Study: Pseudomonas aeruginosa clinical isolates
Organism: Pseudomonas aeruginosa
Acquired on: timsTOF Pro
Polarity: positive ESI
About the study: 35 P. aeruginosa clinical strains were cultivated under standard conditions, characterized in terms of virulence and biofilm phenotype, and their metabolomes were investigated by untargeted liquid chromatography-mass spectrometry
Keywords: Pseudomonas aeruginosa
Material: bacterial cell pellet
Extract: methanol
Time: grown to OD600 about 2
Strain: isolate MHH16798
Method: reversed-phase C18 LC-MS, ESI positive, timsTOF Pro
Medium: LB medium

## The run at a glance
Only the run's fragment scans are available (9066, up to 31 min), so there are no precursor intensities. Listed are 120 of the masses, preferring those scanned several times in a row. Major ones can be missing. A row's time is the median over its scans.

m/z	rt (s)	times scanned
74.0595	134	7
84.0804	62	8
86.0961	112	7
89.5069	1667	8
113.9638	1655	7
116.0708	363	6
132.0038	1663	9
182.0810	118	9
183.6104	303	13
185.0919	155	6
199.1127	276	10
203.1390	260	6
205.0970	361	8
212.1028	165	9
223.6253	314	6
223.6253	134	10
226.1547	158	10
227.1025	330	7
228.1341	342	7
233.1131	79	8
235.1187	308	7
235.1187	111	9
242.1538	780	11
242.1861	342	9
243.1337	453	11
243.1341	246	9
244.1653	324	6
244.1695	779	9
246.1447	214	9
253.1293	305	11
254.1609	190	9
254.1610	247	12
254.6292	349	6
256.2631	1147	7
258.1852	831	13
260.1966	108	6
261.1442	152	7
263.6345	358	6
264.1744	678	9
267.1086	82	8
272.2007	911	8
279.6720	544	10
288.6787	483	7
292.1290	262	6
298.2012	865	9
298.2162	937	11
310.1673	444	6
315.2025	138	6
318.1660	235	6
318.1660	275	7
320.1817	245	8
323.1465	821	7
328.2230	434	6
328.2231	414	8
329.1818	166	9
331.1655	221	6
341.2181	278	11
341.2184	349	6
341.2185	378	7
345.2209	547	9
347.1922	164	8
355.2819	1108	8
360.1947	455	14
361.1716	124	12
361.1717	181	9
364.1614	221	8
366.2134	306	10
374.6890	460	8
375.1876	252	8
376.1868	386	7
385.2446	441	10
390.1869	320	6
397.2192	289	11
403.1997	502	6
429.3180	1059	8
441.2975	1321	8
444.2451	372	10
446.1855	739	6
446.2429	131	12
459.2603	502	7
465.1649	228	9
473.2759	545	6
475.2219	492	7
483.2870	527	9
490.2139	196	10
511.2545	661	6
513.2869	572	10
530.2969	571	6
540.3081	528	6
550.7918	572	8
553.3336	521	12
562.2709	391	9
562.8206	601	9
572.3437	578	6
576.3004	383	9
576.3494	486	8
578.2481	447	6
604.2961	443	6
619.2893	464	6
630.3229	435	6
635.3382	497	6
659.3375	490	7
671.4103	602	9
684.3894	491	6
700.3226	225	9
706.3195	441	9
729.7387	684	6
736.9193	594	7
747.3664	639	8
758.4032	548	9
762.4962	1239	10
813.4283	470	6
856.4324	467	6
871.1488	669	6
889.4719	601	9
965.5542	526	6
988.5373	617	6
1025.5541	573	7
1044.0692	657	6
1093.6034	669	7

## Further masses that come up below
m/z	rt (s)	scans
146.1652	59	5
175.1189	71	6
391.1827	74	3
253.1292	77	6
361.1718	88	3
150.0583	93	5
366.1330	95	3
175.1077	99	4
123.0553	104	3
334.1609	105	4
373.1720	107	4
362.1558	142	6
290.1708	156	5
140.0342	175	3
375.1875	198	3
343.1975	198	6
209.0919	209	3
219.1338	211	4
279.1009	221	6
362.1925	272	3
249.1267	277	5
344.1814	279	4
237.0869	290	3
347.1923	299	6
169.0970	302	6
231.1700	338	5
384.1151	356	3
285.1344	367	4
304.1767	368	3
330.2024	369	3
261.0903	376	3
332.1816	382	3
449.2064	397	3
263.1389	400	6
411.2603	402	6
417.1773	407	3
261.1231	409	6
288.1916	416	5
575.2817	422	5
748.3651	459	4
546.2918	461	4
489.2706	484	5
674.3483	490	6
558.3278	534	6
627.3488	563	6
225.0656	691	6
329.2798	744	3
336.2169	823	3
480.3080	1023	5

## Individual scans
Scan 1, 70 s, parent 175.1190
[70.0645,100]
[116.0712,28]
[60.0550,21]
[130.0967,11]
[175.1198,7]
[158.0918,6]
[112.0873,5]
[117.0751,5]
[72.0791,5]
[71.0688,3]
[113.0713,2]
Fragment formulas: 130.0967 C5H12N3O+, 116.0712 C5H10NO2+, 70.0645 C4H8N+. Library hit: Arginine; C6H14N4O2; [M+H]+; O=C(O)C(N)CCCNC(=N)N. Class: Organic acids and derivatives > Carboxylic acids and derivatives.

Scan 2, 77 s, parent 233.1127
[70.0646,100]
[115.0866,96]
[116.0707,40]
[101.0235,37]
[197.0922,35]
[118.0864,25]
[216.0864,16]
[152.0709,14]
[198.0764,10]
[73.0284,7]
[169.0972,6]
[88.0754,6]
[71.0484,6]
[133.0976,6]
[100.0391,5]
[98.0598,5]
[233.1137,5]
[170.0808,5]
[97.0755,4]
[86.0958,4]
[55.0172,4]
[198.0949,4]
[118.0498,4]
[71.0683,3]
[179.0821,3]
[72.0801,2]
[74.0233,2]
Fragment formulas: 116.0707 C5H10NO2+, 115.0866 C5H11N2O+, 70.0646 C4H8N+. [M+H]+ of C9H16N2O5, probably N2-Succinyl-ornithine, NCCCC(NC(=O)CCC(=O)O)C(=O)O. Class: Carboxylic acids and derivatives.
Ranked candidates for C9H16N2O5 [M+H]+:
N2-Succinyl-ornithine, NCCCC(NC(=O)CCC(=O)O)C(=O)O: 0.74
other: 0.26

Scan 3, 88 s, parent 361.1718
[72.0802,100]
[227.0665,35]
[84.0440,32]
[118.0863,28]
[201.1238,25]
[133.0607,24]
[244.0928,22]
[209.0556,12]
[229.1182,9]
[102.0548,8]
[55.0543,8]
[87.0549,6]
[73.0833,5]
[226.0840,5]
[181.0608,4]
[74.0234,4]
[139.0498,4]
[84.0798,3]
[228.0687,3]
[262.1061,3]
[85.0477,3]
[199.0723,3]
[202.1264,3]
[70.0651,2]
[M+H]+ of C14H24N4O7; a weak lead is Val-Glu-Asn, CC(C)C(N)C(=O)NC(CCC(=O)O)C(=O)NC(CC(N)=O)C(=O)O or something close to it.
Ranked candidates for C14H24N4O7 [M+H]+:
Val-Glu-Asn, CC(C)C(N)C(=O)NC(CCC(=O)O)C(=O)NC(CC(N)=O)C(=O)O: 0.16
other: 0.84

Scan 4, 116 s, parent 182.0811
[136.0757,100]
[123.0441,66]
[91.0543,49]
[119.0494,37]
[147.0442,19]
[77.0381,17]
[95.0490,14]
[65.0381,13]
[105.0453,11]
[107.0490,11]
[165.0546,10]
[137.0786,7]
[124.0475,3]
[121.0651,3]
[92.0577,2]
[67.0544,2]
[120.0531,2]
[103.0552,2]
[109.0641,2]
Assigned ions: 136.0757 C8H10NO+, 123.0441 C7H7O2+. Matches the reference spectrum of Tyrosine. Formula C9H11NO3, ion [M+H]+, structure NC(Cc1ccc(O)cc1)C(=O)O. Compound class: Organic acids and derivatives / Carboxylic acids and derivatives.

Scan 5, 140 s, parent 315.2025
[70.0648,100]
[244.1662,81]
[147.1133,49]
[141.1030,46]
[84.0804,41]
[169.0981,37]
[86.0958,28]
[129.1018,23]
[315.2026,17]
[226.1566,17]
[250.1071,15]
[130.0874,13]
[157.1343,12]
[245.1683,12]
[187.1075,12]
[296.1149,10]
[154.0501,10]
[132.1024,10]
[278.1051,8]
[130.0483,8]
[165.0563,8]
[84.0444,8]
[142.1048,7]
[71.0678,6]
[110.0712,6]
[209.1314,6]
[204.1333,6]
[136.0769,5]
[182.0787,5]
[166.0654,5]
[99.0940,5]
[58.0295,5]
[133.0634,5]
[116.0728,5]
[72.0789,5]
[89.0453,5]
Fragment formulas: 244.1662 C11H22N3O3+, 147.1133 C6H15N2O2+, 70.0648 C4H8N+. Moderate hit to alanylprolyllysine, C(=O)(NC(CCCCN)C(=O)O)C1CCCN1C(=O)C(C)N; C14H26N4O4 as [M+H]+. The formula is firmer than the structure. Belongs to Organic Polymers > Polypeptides.

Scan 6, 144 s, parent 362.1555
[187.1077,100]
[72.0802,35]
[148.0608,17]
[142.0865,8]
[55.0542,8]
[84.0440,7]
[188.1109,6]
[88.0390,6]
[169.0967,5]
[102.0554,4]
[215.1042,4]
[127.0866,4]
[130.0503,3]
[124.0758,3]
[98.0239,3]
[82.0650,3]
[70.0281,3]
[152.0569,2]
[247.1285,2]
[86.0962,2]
Peaks explained: 187.1077 C8H15N2O3+, 148.0608 C5H10NO4+, 142.0865 C7H12NO2+, 72.0802 C4H10N+. [M+H]+ of C14H23N3O8; a weak lead is Asp-Val-Glu, CC(C)C(NC(=O)C(N)CC(=O)O)C(=O)NC(CCC(=O)O)C(=O)O or something close to it. Class: Polypeptides.
Ranked candidates for C14H23N3O8 [M+H]+:
Asp-Val-Glu, CC(C)C(NC(=O)C(N)CC(=O)O)C(=O)NC(CCC(=O)O)C(=O)O: 0.42
Val-Asp-Glu, CC(C)C(N)C(=O)NC(CC(=O)O)C(=O)NC(CCC(=O)O)C(=O)O: 0.07
other: 0.51

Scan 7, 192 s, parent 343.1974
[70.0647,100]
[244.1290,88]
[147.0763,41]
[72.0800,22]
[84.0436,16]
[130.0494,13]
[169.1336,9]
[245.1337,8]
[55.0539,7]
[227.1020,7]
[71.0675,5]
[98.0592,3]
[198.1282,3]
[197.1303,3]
Fragments: 244.1290 C10H18N3O4+, 70.0647 C4H8N+. [M+H]+ of C15H26N4O5; a weak lead is Val-Pro-Gln, CC(C)C(N)C(=O)N1CCCC1C(=O)NC(CCC(N)=O)C(=O)O or something close to it. Class: Carboxylic acids and derivatives.

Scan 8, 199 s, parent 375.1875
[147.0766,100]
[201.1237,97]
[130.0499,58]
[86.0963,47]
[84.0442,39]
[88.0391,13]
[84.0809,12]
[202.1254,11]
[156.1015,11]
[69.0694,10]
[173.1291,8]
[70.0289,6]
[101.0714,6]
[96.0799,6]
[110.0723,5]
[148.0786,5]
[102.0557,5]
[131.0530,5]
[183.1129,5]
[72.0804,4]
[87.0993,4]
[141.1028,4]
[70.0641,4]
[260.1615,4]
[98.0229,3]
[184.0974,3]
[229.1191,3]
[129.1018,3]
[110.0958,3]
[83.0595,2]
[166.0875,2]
Fragment formulas: 201.1237 C9H17N2O3+, 147.0766 C5H11N2O3+. [M+H]+ of C15H26N4O7; a weak lead is Asp-Ile-Gln, CCC(C)C(NC(=O)C(N)CC(=O)O)C(=O)NC(CCC(N)=O)C(=O)O or something close to it. Class: Polypeptides.
Ranked candidates for C15H26N4O7 [M+H]+:
Asp-Ile-Gln, CCC(C)C(NC(=O)C(N)CC(=O)O)C(=O)NC(CCC(N)=O)C(=O)O: 0.37
other: 0.63

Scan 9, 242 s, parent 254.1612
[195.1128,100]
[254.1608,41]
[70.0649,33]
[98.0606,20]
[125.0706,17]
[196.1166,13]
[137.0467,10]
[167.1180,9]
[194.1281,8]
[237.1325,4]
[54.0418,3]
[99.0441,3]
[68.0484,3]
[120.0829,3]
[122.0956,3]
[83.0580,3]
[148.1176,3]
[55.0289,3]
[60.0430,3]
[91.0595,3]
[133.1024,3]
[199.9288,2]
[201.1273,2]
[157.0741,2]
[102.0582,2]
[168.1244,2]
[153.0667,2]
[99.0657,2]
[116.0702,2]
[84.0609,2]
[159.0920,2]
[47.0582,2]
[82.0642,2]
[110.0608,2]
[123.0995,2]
[M+H]+ of C11H19N5O2; a weak lead is Verpacamide A, NC(N)=NCCCC1NC(=O)C2CCCN2C1=O or something close to it. Class: Carboxylic acids and derivatives.

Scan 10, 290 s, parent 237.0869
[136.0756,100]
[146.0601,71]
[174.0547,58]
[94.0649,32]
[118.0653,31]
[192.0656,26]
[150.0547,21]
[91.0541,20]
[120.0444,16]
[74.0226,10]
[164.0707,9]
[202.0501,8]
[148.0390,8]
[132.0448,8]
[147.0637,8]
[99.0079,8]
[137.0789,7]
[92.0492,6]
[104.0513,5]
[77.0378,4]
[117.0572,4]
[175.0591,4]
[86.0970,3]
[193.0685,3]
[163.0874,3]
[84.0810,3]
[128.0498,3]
Fragment formulas: 146.0601 C9H8NO+, 136.0756 C8H10NO+. C11H12N2O4, seen as [M+H]+. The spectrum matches Formylkynurenine, NC(CC(=O)c1ccccc1NC=O)C(=O)O (MSI level 2). Belongs to Organooxygen compounds.

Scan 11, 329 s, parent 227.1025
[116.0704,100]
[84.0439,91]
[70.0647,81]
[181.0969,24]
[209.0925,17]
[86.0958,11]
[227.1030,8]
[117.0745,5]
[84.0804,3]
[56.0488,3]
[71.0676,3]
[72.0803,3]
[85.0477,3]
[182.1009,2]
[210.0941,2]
PyroGlu-Pro, C10H14N2O4, [M+H]+, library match (level 2). SMILES O=C1CCC(C(=O)N2CCCC2C(=O)O)N1. Class: Carboxylic acids and derivatives.

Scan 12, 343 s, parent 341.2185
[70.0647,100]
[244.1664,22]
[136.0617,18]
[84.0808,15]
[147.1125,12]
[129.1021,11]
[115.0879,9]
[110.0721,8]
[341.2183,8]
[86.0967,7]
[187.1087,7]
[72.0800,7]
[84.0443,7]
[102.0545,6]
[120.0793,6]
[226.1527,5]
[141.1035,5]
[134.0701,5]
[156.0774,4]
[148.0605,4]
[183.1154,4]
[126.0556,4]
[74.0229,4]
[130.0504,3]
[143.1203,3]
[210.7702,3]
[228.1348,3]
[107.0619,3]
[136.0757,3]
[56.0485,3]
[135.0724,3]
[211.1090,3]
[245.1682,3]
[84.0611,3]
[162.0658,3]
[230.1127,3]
[M+H]+ of C16H28N4O4; a weak lead is prolylprolyllysine, NCCCCC(NC(=O)C1CCCN1C(=O)C1CCCN1)C(=O)O or something close to it. Class: Polypeptides.

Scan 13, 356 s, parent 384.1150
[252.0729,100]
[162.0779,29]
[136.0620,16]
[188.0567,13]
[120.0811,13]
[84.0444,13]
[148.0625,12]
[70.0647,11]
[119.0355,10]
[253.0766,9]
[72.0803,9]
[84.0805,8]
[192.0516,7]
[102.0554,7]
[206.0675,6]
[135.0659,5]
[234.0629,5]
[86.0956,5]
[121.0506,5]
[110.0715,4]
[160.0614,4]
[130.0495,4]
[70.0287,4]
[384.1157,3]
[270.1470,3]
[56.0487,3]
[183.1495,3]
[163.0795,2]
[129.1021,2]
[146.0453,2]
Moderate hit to S-N6-succinyladenosine, O=C(O)CC(Nc1ncnc2c1ncn2C1OC(CO)C(O)C1O)C(=O)O; C14H17N5O8 as [M+H]+. The formula is firmer than the structure. (Purine nucleosides)

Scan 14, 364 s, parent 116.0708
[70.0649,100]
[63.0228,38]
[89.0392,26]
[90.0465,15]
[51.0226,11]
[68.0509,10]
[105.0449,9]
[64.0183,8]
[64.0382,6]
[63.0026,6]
Fragments: 70.0649 C4H8N+, 63.0228 C5H3+. [M+H]+ of C5H9NO2: Proline, O=C(O)C1CCCN1. Class: Carboxylic acids and derivatives.
Ranked candidates for C5H9NO2 [M+H]+:
Proline, O=C(O)C1CCCN1: 0.95
other: 0.05

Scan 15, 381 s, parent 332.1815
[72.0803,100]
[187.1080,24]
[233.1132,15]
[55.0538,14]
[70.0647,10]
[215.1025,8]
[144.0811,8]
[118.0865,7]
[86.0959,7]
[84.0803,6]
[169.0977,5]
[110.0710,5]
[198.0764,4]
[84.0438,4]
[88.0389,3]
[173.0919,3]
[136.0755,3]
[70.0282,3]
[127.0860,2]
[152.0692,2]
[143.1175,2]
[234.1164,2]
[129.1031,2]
[M+H]+ of C14H25N3O6; a weak lead is Val-Asp-Val, CC(C)C(N)C(=O)NC(CC(=O)O)C(=O)NC(C(=O)O)C(C)C or something close to it.

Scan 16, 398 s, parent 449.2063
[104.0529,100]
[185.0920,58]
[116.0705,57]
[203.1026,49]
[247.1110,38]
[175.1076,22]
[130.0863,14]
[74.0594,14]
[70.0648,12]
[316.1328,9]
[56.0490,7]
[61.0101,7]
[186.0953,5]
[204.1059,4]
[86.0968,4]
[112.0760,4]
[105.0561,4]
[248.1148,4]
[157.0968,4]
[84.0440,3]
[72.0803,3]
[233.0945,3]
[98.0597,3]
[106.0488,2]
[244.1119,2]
[M+H]+ of C18H32N4O7S; a weak lead is CSCCC(NC(=O)C(NC(=O)C(N)C(C)O)C(C)O)C(=O)N1CCCC1C(=O)O or something close to it. Class: Carboxylic acids and derivatives.

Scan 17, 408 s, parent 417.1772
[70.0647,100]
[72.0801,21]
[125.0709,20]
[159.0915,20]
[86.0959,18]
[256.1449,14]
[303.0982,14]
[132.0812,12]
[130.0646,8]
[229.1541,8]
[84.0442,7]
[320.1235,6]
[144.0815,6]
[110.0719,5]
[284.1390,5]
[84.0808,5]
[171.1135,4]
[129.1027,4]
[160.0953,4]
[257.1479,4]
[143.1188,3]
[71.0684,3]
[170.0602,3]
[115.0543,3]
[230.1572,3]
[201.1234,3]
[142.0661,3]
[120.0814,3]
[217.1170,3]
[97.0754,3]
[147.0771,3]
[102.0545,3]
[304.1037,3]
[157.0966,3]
Fragments: 125.0709 C6H9N2O+, 72.0801 C4H10N+, 70.0647 C4H8N+. [M+H]+ of C20H24N4O6; a weak lead is O=C(O)CC(NC(=O)C(Cc1c[nH]c2ccccc12)NC(=O)C1CCCN1)C(=O)O or something close to it. Class: Peptidomimetics.

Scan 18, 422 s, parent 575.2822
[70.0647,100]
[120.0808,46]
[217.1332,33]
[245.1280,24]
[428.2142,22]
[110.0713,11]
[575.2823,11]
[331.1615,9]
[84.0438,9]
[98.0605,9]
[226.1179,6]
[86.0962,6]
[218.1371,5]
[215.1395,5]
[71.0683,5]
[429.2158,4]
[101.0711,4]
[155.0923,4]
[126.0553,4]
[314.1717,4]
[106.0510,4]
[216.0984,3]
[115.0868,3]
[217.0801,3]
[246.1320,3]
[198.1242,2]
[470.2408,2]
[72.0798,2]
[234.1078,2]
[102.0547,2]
Peaks explained: 120.0808 C8H10N+, 70.0647 C4H8N+. [M+H]+ of C27H38N6O8; probably NC(=O)CCC(NC(=O)C1CCCN1C(=O)C1CCCN1C(=O)C(N)Cc1ccccc1)C(=O)NC(CO)C(=O)O or a near isomer. Class: Polypeptides.

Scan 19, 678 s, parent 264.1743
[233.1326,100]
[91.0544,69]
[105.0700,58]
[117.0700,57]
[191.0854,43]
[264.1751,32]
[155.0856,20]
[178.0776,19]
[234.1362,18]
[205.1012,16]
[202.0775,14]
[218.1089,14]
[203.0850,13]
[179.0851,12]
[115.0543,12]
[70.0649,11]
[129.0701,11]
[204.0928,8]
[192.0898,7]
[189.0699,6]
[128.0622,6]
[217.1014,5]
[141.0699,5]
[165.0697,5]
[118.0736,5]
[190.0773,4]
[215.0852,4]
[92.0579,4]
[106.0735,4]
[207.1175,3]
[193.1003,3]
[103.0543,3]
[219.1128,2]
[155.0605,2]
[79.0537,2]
Losses: CH5N (methylamine) to 233.1326. Marker ions: 91.0544 benzyl/tropylium. C19H21N, seen as [M+H]+. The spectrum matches Nortriptyline, CNCCC=C1c2ccccc2CCc2ccccc21 (MSI level 2). Class: Benzenoids > Dibenzocycloheptenes.

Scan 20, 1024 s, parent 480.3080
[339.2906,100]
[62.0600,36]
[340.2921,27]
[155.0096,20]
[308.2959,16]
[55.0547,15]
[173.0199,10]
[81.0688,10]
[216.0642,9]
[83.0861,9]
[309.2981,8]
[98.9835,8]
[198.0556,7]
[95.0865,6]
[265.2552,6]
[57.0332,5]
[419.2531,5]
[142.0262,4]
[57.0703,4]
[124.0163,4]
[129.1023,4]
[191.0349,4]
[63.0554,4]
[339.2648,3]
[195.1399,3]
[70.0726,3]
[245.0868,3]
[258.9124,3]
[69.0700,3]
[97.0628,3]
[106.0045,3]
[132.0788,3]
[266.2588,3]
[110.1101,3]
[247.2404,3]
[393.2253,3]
lysophosphatidylethanolamine; LPE 18:1; C23H46NO7P; [M+H]+.

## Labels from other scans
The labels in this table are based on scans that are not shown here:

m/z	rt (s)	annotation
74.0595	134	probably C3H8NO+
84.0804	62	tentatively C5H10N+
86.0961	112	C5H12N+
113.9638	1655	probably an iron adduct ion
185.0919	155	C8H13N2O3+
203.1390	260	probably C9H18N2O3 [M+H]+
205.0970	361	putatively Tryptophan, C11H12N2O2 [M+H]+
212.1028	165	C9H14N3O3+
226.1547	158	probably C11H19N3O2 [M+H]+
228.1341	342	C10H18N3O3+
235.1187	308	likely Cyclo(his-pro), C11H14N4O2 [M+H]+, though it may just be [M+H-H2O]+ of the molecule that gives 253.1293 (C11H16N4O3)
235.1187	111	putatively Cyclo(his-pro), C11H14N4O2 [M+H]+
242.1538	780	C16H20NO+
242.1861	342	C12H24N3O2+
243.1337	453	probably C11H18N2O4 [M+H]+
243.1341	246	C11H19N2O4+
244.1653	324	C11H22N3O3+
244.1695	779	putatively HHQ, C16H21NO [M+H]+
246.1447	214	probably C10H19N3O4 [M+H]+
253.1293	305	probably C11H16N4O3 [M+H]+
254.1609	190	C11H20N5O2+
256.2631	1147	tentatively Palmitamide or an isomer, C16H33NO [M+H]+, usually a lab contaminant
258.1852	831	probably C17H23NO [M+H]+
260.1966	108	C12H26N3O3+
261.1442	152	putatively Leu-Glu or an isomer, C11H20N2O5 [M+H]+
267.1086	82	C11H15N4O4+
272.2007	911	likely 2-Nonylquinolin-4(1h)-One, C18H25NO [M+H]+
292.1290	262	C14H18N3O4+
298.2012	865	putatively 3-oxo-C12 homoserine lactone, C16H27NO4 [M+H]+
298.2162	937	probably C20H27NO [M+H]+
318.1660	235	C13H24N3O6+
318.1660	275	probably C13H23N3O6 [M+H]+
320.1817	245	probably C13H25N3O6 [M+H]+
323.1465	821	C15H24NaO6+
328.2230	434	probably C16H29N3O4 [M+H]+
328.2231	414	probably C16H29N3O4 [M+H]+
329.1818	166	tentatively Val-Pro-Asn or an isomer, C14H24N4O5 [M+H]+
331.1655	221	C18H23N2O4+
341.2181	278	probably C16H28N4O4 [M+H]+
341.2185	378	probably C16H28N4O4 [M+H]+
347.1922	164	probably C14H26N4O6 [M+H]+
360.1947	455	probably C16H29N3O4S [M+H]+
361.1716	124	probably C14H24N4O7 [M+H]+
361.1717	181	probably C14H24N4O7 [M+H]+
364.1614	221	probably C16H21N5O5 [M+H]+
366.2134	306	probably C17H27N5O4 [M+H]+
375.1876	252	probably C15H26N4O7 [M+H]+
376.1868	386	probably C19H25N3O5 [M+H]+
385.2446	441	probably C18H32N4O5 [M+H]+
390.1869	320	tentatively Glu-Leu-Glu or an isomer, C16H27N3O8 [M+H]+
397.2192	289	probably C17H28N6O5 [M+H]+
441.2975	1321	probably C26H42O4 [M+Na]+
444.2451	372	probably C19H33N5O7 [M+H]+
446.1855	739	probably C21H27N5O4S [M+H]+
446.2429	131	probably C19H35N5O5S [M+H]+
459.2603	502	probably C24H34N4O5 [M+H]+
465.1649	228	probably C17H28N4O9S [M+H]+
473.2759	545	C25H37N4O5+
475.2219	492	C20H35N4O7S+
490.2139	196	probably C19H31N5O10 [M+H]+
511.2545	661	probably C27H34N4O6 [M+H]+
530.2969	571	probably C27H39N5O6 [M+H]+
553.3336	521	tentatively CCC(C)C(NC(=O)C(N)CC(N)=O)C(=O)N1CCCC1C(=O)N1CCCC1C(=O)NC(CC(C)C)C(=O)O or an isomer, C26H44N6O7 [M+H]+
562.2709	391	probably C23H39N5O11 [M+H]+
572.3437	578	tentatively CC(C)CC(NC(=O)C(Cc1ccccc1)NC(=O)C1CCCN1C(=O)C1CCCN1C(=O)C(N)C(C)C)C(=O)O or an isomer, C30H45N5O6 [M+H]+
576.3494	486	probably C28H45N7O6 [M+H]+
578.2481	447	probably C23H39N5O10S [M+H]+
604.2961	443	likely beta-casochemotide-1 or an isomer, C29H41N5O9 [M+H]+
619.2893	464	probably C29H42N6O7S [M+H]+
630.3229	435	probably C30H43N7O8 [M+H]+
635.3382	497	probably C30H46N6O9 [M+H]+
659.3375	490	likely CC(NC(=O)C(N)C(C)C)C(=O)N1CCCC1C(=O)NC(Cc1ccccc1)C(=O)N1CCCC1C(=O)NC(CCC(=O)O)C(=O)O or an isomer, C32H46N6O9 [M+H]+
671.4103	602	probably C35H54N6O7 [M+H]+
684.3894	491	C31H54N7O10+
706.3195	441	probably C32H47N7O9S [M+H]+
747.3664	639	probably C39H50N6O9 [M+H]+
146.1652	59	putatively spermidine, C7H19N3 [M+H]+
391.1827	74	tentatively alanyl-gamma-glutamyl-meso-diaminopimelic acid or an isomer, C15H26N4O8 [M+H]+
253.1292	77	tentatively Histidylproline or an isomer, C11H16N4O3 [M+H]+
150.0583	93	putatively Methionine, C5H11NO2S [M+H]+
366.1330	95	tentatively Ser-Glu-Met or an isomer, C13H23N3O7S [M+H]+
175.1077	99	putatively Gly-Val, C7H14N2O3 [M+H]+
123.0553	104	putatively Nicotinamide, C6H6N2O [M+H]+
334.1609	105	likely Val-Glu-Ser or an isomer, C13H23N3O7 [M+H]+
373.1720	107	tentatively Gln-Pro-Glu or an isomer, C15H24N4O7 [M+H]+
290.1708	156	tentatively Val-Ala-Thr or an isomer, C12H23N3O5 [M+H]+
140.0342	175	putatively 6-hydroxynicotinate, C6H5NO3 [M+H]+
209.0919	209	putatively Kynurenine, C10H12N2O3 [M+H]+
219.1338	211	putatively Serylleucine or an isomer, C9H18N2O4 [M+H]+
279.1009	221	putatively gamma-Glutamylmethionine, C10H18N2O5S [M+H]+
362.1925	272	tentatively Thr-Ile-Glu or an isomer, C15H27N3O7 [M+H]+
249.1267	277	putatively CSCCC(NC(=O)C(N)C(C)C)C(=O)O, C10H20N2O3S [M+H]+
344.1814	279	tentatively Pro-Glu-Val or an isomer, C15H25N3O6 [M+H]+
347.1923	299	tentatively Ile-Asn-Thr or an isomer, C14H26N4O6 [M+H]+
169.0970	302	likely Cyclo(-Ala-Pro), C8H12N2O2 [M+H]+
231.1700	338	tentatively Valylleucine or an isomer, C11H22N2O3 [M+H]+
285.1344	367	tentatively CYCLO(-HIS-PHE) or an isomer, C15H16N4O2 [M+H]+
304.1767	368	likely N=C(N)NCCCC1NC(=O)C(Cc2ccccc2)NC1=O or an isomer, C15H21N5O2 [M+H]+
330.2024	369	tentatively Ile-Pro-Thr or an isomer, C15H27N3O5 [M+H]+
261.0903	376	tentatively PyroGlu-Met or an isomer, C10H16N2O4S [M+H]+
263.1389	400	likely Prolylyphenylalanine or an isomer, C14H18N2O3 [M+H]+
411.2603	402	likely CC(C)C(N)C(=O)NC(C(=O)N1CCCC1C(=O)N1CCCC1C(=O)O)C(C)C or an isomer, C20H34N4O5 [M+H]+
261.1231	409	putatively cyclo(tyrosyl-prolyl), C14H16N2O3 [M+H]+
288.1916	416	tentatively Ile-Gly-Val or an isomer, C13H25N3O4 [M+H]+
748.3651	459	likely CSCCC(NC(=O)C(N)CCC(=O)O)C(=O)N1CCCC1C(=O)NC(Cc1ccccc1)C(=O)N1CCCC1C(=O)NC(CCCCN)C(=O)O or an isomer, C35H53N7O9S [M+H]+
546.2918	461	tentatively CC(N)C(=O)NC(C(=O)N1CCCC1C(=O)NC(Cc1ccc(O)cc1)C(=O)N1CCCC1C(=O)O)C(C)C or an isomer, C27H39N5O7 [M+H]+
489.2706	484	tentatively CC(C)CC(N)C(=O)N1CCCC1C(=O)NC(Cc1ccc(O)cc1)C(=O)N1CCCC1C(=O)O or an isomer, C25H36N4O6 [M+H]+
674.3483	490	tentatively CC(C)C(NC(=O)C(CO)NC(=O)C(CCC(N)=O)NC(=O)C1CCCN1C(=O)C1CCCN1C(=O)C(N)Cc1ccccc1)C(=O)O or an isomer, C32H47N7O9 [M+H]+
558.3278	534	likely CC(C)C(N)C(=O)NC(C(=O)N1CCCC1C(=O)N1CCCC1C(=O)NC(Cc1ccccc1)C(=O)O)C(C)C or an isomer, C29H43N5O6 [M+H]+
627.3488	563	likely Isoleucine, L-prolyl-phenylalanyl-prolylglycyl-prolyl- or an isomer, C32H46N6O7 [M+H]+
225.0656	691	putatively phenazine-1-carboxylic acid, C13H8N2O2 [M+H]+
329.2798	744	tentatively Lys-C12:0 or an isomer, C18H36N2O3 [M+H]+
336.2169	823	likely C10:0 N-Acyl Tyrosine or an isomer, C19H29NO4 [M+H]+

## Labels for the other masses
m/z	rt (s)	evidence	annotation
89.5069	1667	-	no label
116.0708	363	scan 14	Proline, C5H9NO2 [M+H]+
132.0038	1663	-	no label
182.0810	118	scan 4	putatively Tyrosine, C9H11NO3 [M+H]+
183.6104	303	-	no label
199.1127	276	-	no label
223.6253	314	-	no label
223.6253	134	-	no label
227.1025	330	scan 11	putatively PyroGlu-Pro, C10H14N2O4 [M+H]+
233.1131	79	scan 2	likely N2-Succinyl-ornithine, C9H16N2O5 [M+H]+
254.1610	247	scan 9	tentatively Verpacamide A or an isomer, C11H19N5O2 [M+H]+
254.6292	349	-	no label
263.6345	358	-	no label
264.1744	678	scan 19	putatively Nortriptyline, C19H21N [M+H]+
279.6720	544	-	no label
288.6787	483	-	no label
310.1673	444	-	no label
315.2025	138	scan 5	tentatively alanylprolyllysine or an isomer, C14H26N4O4 [M+H]+
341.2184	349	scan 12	tentatively prolylprolyllysine or an isomer, C16H28N4O4 [M+H]+
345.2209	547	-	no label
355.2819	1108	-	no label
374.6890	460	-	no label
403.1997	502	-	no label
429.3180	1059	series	likely an ethoxylated polymer, in a series with steps of C2H4O
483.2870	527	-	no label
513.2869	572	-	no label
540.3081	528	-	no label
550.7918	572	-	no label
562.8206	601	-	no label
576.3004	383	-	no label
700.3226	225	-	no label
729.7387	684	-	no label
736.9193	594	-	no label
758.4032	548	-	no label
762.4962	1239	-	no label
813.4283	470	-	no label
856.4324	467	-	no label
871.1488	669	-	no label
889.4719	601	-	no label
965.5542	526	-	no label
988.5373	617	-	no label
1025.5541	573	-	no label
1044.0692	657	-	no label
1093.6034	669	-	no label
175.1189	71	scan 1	putatively Arginine, C6H14N4O2 [M+H]+
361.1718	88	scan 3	tentatively Val-Glu-Asn or an isomer, C14H24N4O7 [M+H]+
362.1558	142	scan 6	tentatively Asp-Val-Glu or an isomer, C14H23N3O8 [M+H]+
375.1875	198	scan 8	tentatively Asp-Ile-Gln or an isomer, C15H26N4O7 [M+H]+
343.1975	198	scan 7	tentatively Val-Pro-Gln or an isomer, C15H26N4O5 [M+H]+
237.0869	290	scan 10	putatively Formylkynurenine, C11H12N2O4 [M+H]+
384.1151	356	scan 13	tentatively S-N6-succinyladenosine or an isomer, C14H17N5O8 [M+H]+
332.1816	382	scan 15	tentatively Val-Asp-Val or an isomer, C14H25N3O6 [M+H]+
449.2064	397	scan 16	tentatively CSCCC(NC(=O)C(NC(=O)C(N)C(C)O)C(C)O)C(=O)N1CCCC1C(=O)O or an isomer, C18H32N4O7S [M+H]+
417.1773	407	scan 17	tentatively O=C(O)CC(NC(=O)C(Cc1c[nH]c2ccccc12)NC(=O)C1CCCN1)C(=O)O or an isomer, C20H24N4O6 [M+H]+
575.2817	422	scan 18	likely NC(=O)CCC(NC(=O)C1CCCN1C(=O)C1CCCN1C(=O)C(N)Cc1ccccc1)C(=O)NC(CO)C(=O)O or an isomer, C27H38N6O8 [M+H]+
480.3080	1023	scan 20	LPE 18:1, C23H46NO7P [M+H]+

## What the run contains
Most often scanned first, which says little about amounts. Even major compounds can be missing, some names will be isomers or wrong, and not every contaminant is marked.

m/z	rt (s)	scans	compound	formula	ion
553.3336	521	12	tentatively CCC(C)C(NC(=O)C(N)CC(N)=O)C(=O)N1CCCC1C(=O)N1CCCC1C(=O)NC(CC(C)C)C(=O)O or an isomer	C26H44N6O7	[M+H]+
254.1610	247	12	tentatively Verpacamide A or an isomer	C11H19N5O2	[M+H]+
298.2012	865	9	putatively 3-oxo-C12 homoserine lactone	C16H27NO4	[M+H]+
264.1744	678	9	putatively Nortriptyline	C19H21N	[M+H]+
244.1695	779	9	putatively HHQ	C16H21NO	[M+H]+
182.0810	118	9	putatively Tyrosine	C9H11NO3	[M+H]+
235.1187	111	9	putatively Cyclo(his-pro)	C11H14N4O2	[M+H]+
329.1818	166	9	tentatively Val-Pro-Asn or an isomer	C14H24N4O5	[M+H]+
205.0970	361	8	putatively Tryptophan	C11H12N2O2	[M+H]+
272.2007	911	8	likely 2-Nonylquinolin-4(1h)-One	C18H25NO	[M+H]+
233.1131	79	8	likely N2-Succinyl-ornithine	C9H16N2O5	[M+H]+
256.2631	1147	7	tentatively Palmitamide or an isomer, usually a lab contaminant	C16H33NO	[M+H]+
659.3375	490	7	likely CC(NC(=O)C(N)C(C)C)C(=O)N1CCCC1C(=O)NC(Cc1ccccc1)C(=O)N1CCCC1C(=O)NC(CCC(=O)O)C(=O)O or an isomer	C32H46N6O9	[M+H]+
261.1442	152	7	putatively Leu-Glu or an isomer	C11H20N2O5	[M+H]+
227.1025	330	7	putatively PyroGlu-Pro	C10H14N2O4	[M+H]+
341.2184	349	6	tentatively prolylprolyllysine or an isomer	C16H28N4O4	[M+H]+
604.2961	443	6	likely beta-casochemotide-1 or an isomer	C29H41N5O9	[M+H]+
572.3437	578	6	tentatively CC(C)CC(NC(=O)C(Cc1ccccc1)NC(=O)C1CCCN1C(=O)C1CCCN1C(=O)C(N)C(C)C)C(=O)O or an isomer	C30H45N5O6	[M+H]+
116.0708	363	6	Proline	C5H9NO2	[M+H]+
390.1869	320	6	tentatively Glu-Leu-Glu or an isomer	C16H27N3O8	[M+H]+
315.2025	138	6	tentatively alanylprolyllysine or an isomer	C14H26N4O4	[M+H]+
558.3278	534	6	likely CC(C)C(N)C(=O)NC(C(=O)N1CCCC1C(=O)N1CCCC1C(=O)NC(Cc1ccccc1)C(=O)O)C(C)C or an isomer	C29H43N5O6	[M+H]+
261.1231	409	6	putatively cyclo(tyrosyl-prolyl)	C14H16N2O3	[M+H]+
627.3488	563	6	likely Isoleucine, L-prolyl-phenylalanyl-prolylglycyl-prolyl- or an isomer	C32H46N6O7	[M+H]+
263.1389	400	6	likely Prolylyphenylalanine or an isomer	C14H18N2O3	[M+H]+
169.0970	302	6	likely Cyclo(-Ala-Pro)	C8H12N2O2	[M+H]+
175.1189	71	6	putatively Arginine	C6H14N4O2	[M+H]+
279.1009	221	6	putatively gamma-Glutamylmethionine	C10H18N2O5S	[M+H]+
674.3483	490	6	tentatively CC(C)C(NC(=O)C(CO)NC(=O)C(CCC(N)=O)NC(=O)C1CCCN1C(=O)C1CCCN1C(=O)C(N)Cc1ccccc1)C(=O)O or an isomer	C32H47N7O9	[M+H]+
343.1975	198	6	tentatively Val-Pro-Gln or an isomer	C15H26N4O5	[M+H]+
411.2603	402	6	likely CC(C)C(N)C(=O)NC(C(=O)N1CCCC1C(=O)N1CCCC1C(=O)O)C(C)C or an isomer	C20H34N4O5	[M+H]+
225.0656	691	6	putatively phenazine-1-carboxylic acid	C13H8N2O2	[M+H]+
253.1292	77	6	tentatively Histidylproline or an isomer	C11H16N4O3	[M+H]+
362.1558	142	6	tentatively Asp-Val-Glu or an isomer	C14H23N3O8	[M+H]+
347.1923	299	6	tentatively Ile-Asn-Thr or an isomer	C14H26N4O6	[M+H]+
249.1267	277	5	putatively CSCCC(NC(=O)C(N)C(C)C)C(=O)O	C10H20N2O3S	[M+H]+
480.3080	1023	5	LPE 18:1	C23H46NO7P	[M+H]+
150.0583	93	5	putatively Methionine	C5H11NO2S	[M+H]+
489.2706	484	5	tentatively CC(C)CC(N)C(=O)N1CCCC1C(=O)NC(Cc1ccc(O)cc1)C(=O)N1CCCC1C(=O)O or an isomer	C25H36N4O6	[M+H]+
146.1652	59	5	putatively spermidine	C7H19N3	[M+H]+
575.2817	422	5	likely NC(=O)CCC(NC(=O)C1CCCN1C(=O)C1CCCN1C(=O)C(N)Cc1ccccc1)C(=O)NC(CO)C(=O)O or an isomer	C27H38N6O8	[M+H]+
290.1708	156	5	tentatively Val-Ala-Thr or an isomer	C12H23N3O5	[M+H]+
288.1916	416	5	tentatively Ile-Gly-Val or an isomer	C13H25N3O4	[M+H]+
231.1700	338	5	tentatively Valylleucine or an isomer	C11H22N2O3	[M+H]+
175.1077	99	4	putatively Gly-Val	C7H14N2O3	[M+H]+
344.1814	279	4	tentatively Pro-Glu-Val or an isomer	C15H25N3O6	[M+H]+
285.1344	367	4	tentatively CYCLO(-HIS-PHE) or an isomer	C15H16N4O2	[M+H]+
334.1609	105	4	likely Val-Glu-Ser or an isomer	C13H23N3O7	[M+H]+
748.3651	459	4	likely CSCCC(NC(=O)C(N)CCC(=O)O)C(=O)N1CCCC1C(=O)NC(Cc1ccccc1)C(=O)N1CCCC1C(=O)NC(CCCCN)C(=O)O or an isomer	C35H53N7O9S	[M+H]+
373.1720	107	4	tentatively Gln-Pro-Glu or an isomer	C15H24N4O7	[M+H]+
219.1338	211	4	putatively Serylleucine or an isomer	C9H18N2O4	[M+H]+
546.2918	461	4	tentatively CC(N)C(=O)NC(C(=O)N1CCCC1C(=O)NC(Cc1ccc(O)cc1)C(=O)N1CCCC1C(=O)O)C(C)C or an isomer	C27H39N5O7	[M+H]+
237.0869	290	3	putatively Formylkynurenine	C11H12N2O4	[M+H]+
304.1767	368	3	likely N=C(N)NCCCC1NC(=O)C(Cc2ccccc2)NC1=O or an isomer	C15H21N5O2	[M+H]+
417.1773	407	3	tentatively O=C(O)CC(NC(=O)C(Cc1c[nH]c2ccccc12)NC(=O)C1CCCN1)C(=O)O or an isomer	C20H24N4O6	[M+H]+
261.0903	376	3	tentatively PyroGlu-Met or an isomer	C10H16N2O4S	[M+H]+
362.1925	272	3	tentatively Thr-Ile-Glu or an isomer	C15H27N3O7	[M+H]+
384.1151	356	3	tentatively S-N6-succinyladenosine or an isomer	C14H17N5O8	[M+H]+
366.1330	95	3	tentatively Ser-Glu-Met or an isomer	C13H23N3O7S	[M+H]+
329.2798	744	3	tentatively Lys-C12:0 or an isomer	C18H36N2O3	[M+H]+
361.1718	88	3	tentatively Val-Glu-Asn or an isomer	C14H24N4O7	[M+H]+
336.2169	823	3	likely C10:0 N-Acyl Tyrosine or an isomer	C19H29NO4	[M+H]+
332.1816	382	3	tentatively Val-Asp-Val or an isomer	C14H25N3O6	[M+H]+
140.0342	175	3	putatively 6-hydroxynicotinate	C6H5NO3	[M+H]+
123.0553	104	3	putatively Nicotinamide	C6H6N2O	[M+H]+
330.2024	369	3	tentatively Ile-Pro-Thr or an isomer	C15H27N3O5	[M+H]+
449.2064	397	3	tentatively CSCCC(NC(=O)C(NC(=O)C(N)C(C)O)C(C)O)C(=O)N1CCCC1C(=O)O or an isomer	C18H32N4O7S	[M+H]+
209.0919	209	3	putatively Kynurenine	C10H12N2O3	[M+H]+
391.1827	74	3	tentatively alanyl-gamma-glutamyl-meso-diaminopimelic acid or an isomer	C15H26N4O8	[M+H]+
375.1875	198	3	tentatively Asp-Ile-Gln or an isomer	C15H26N4O7	[M+H]+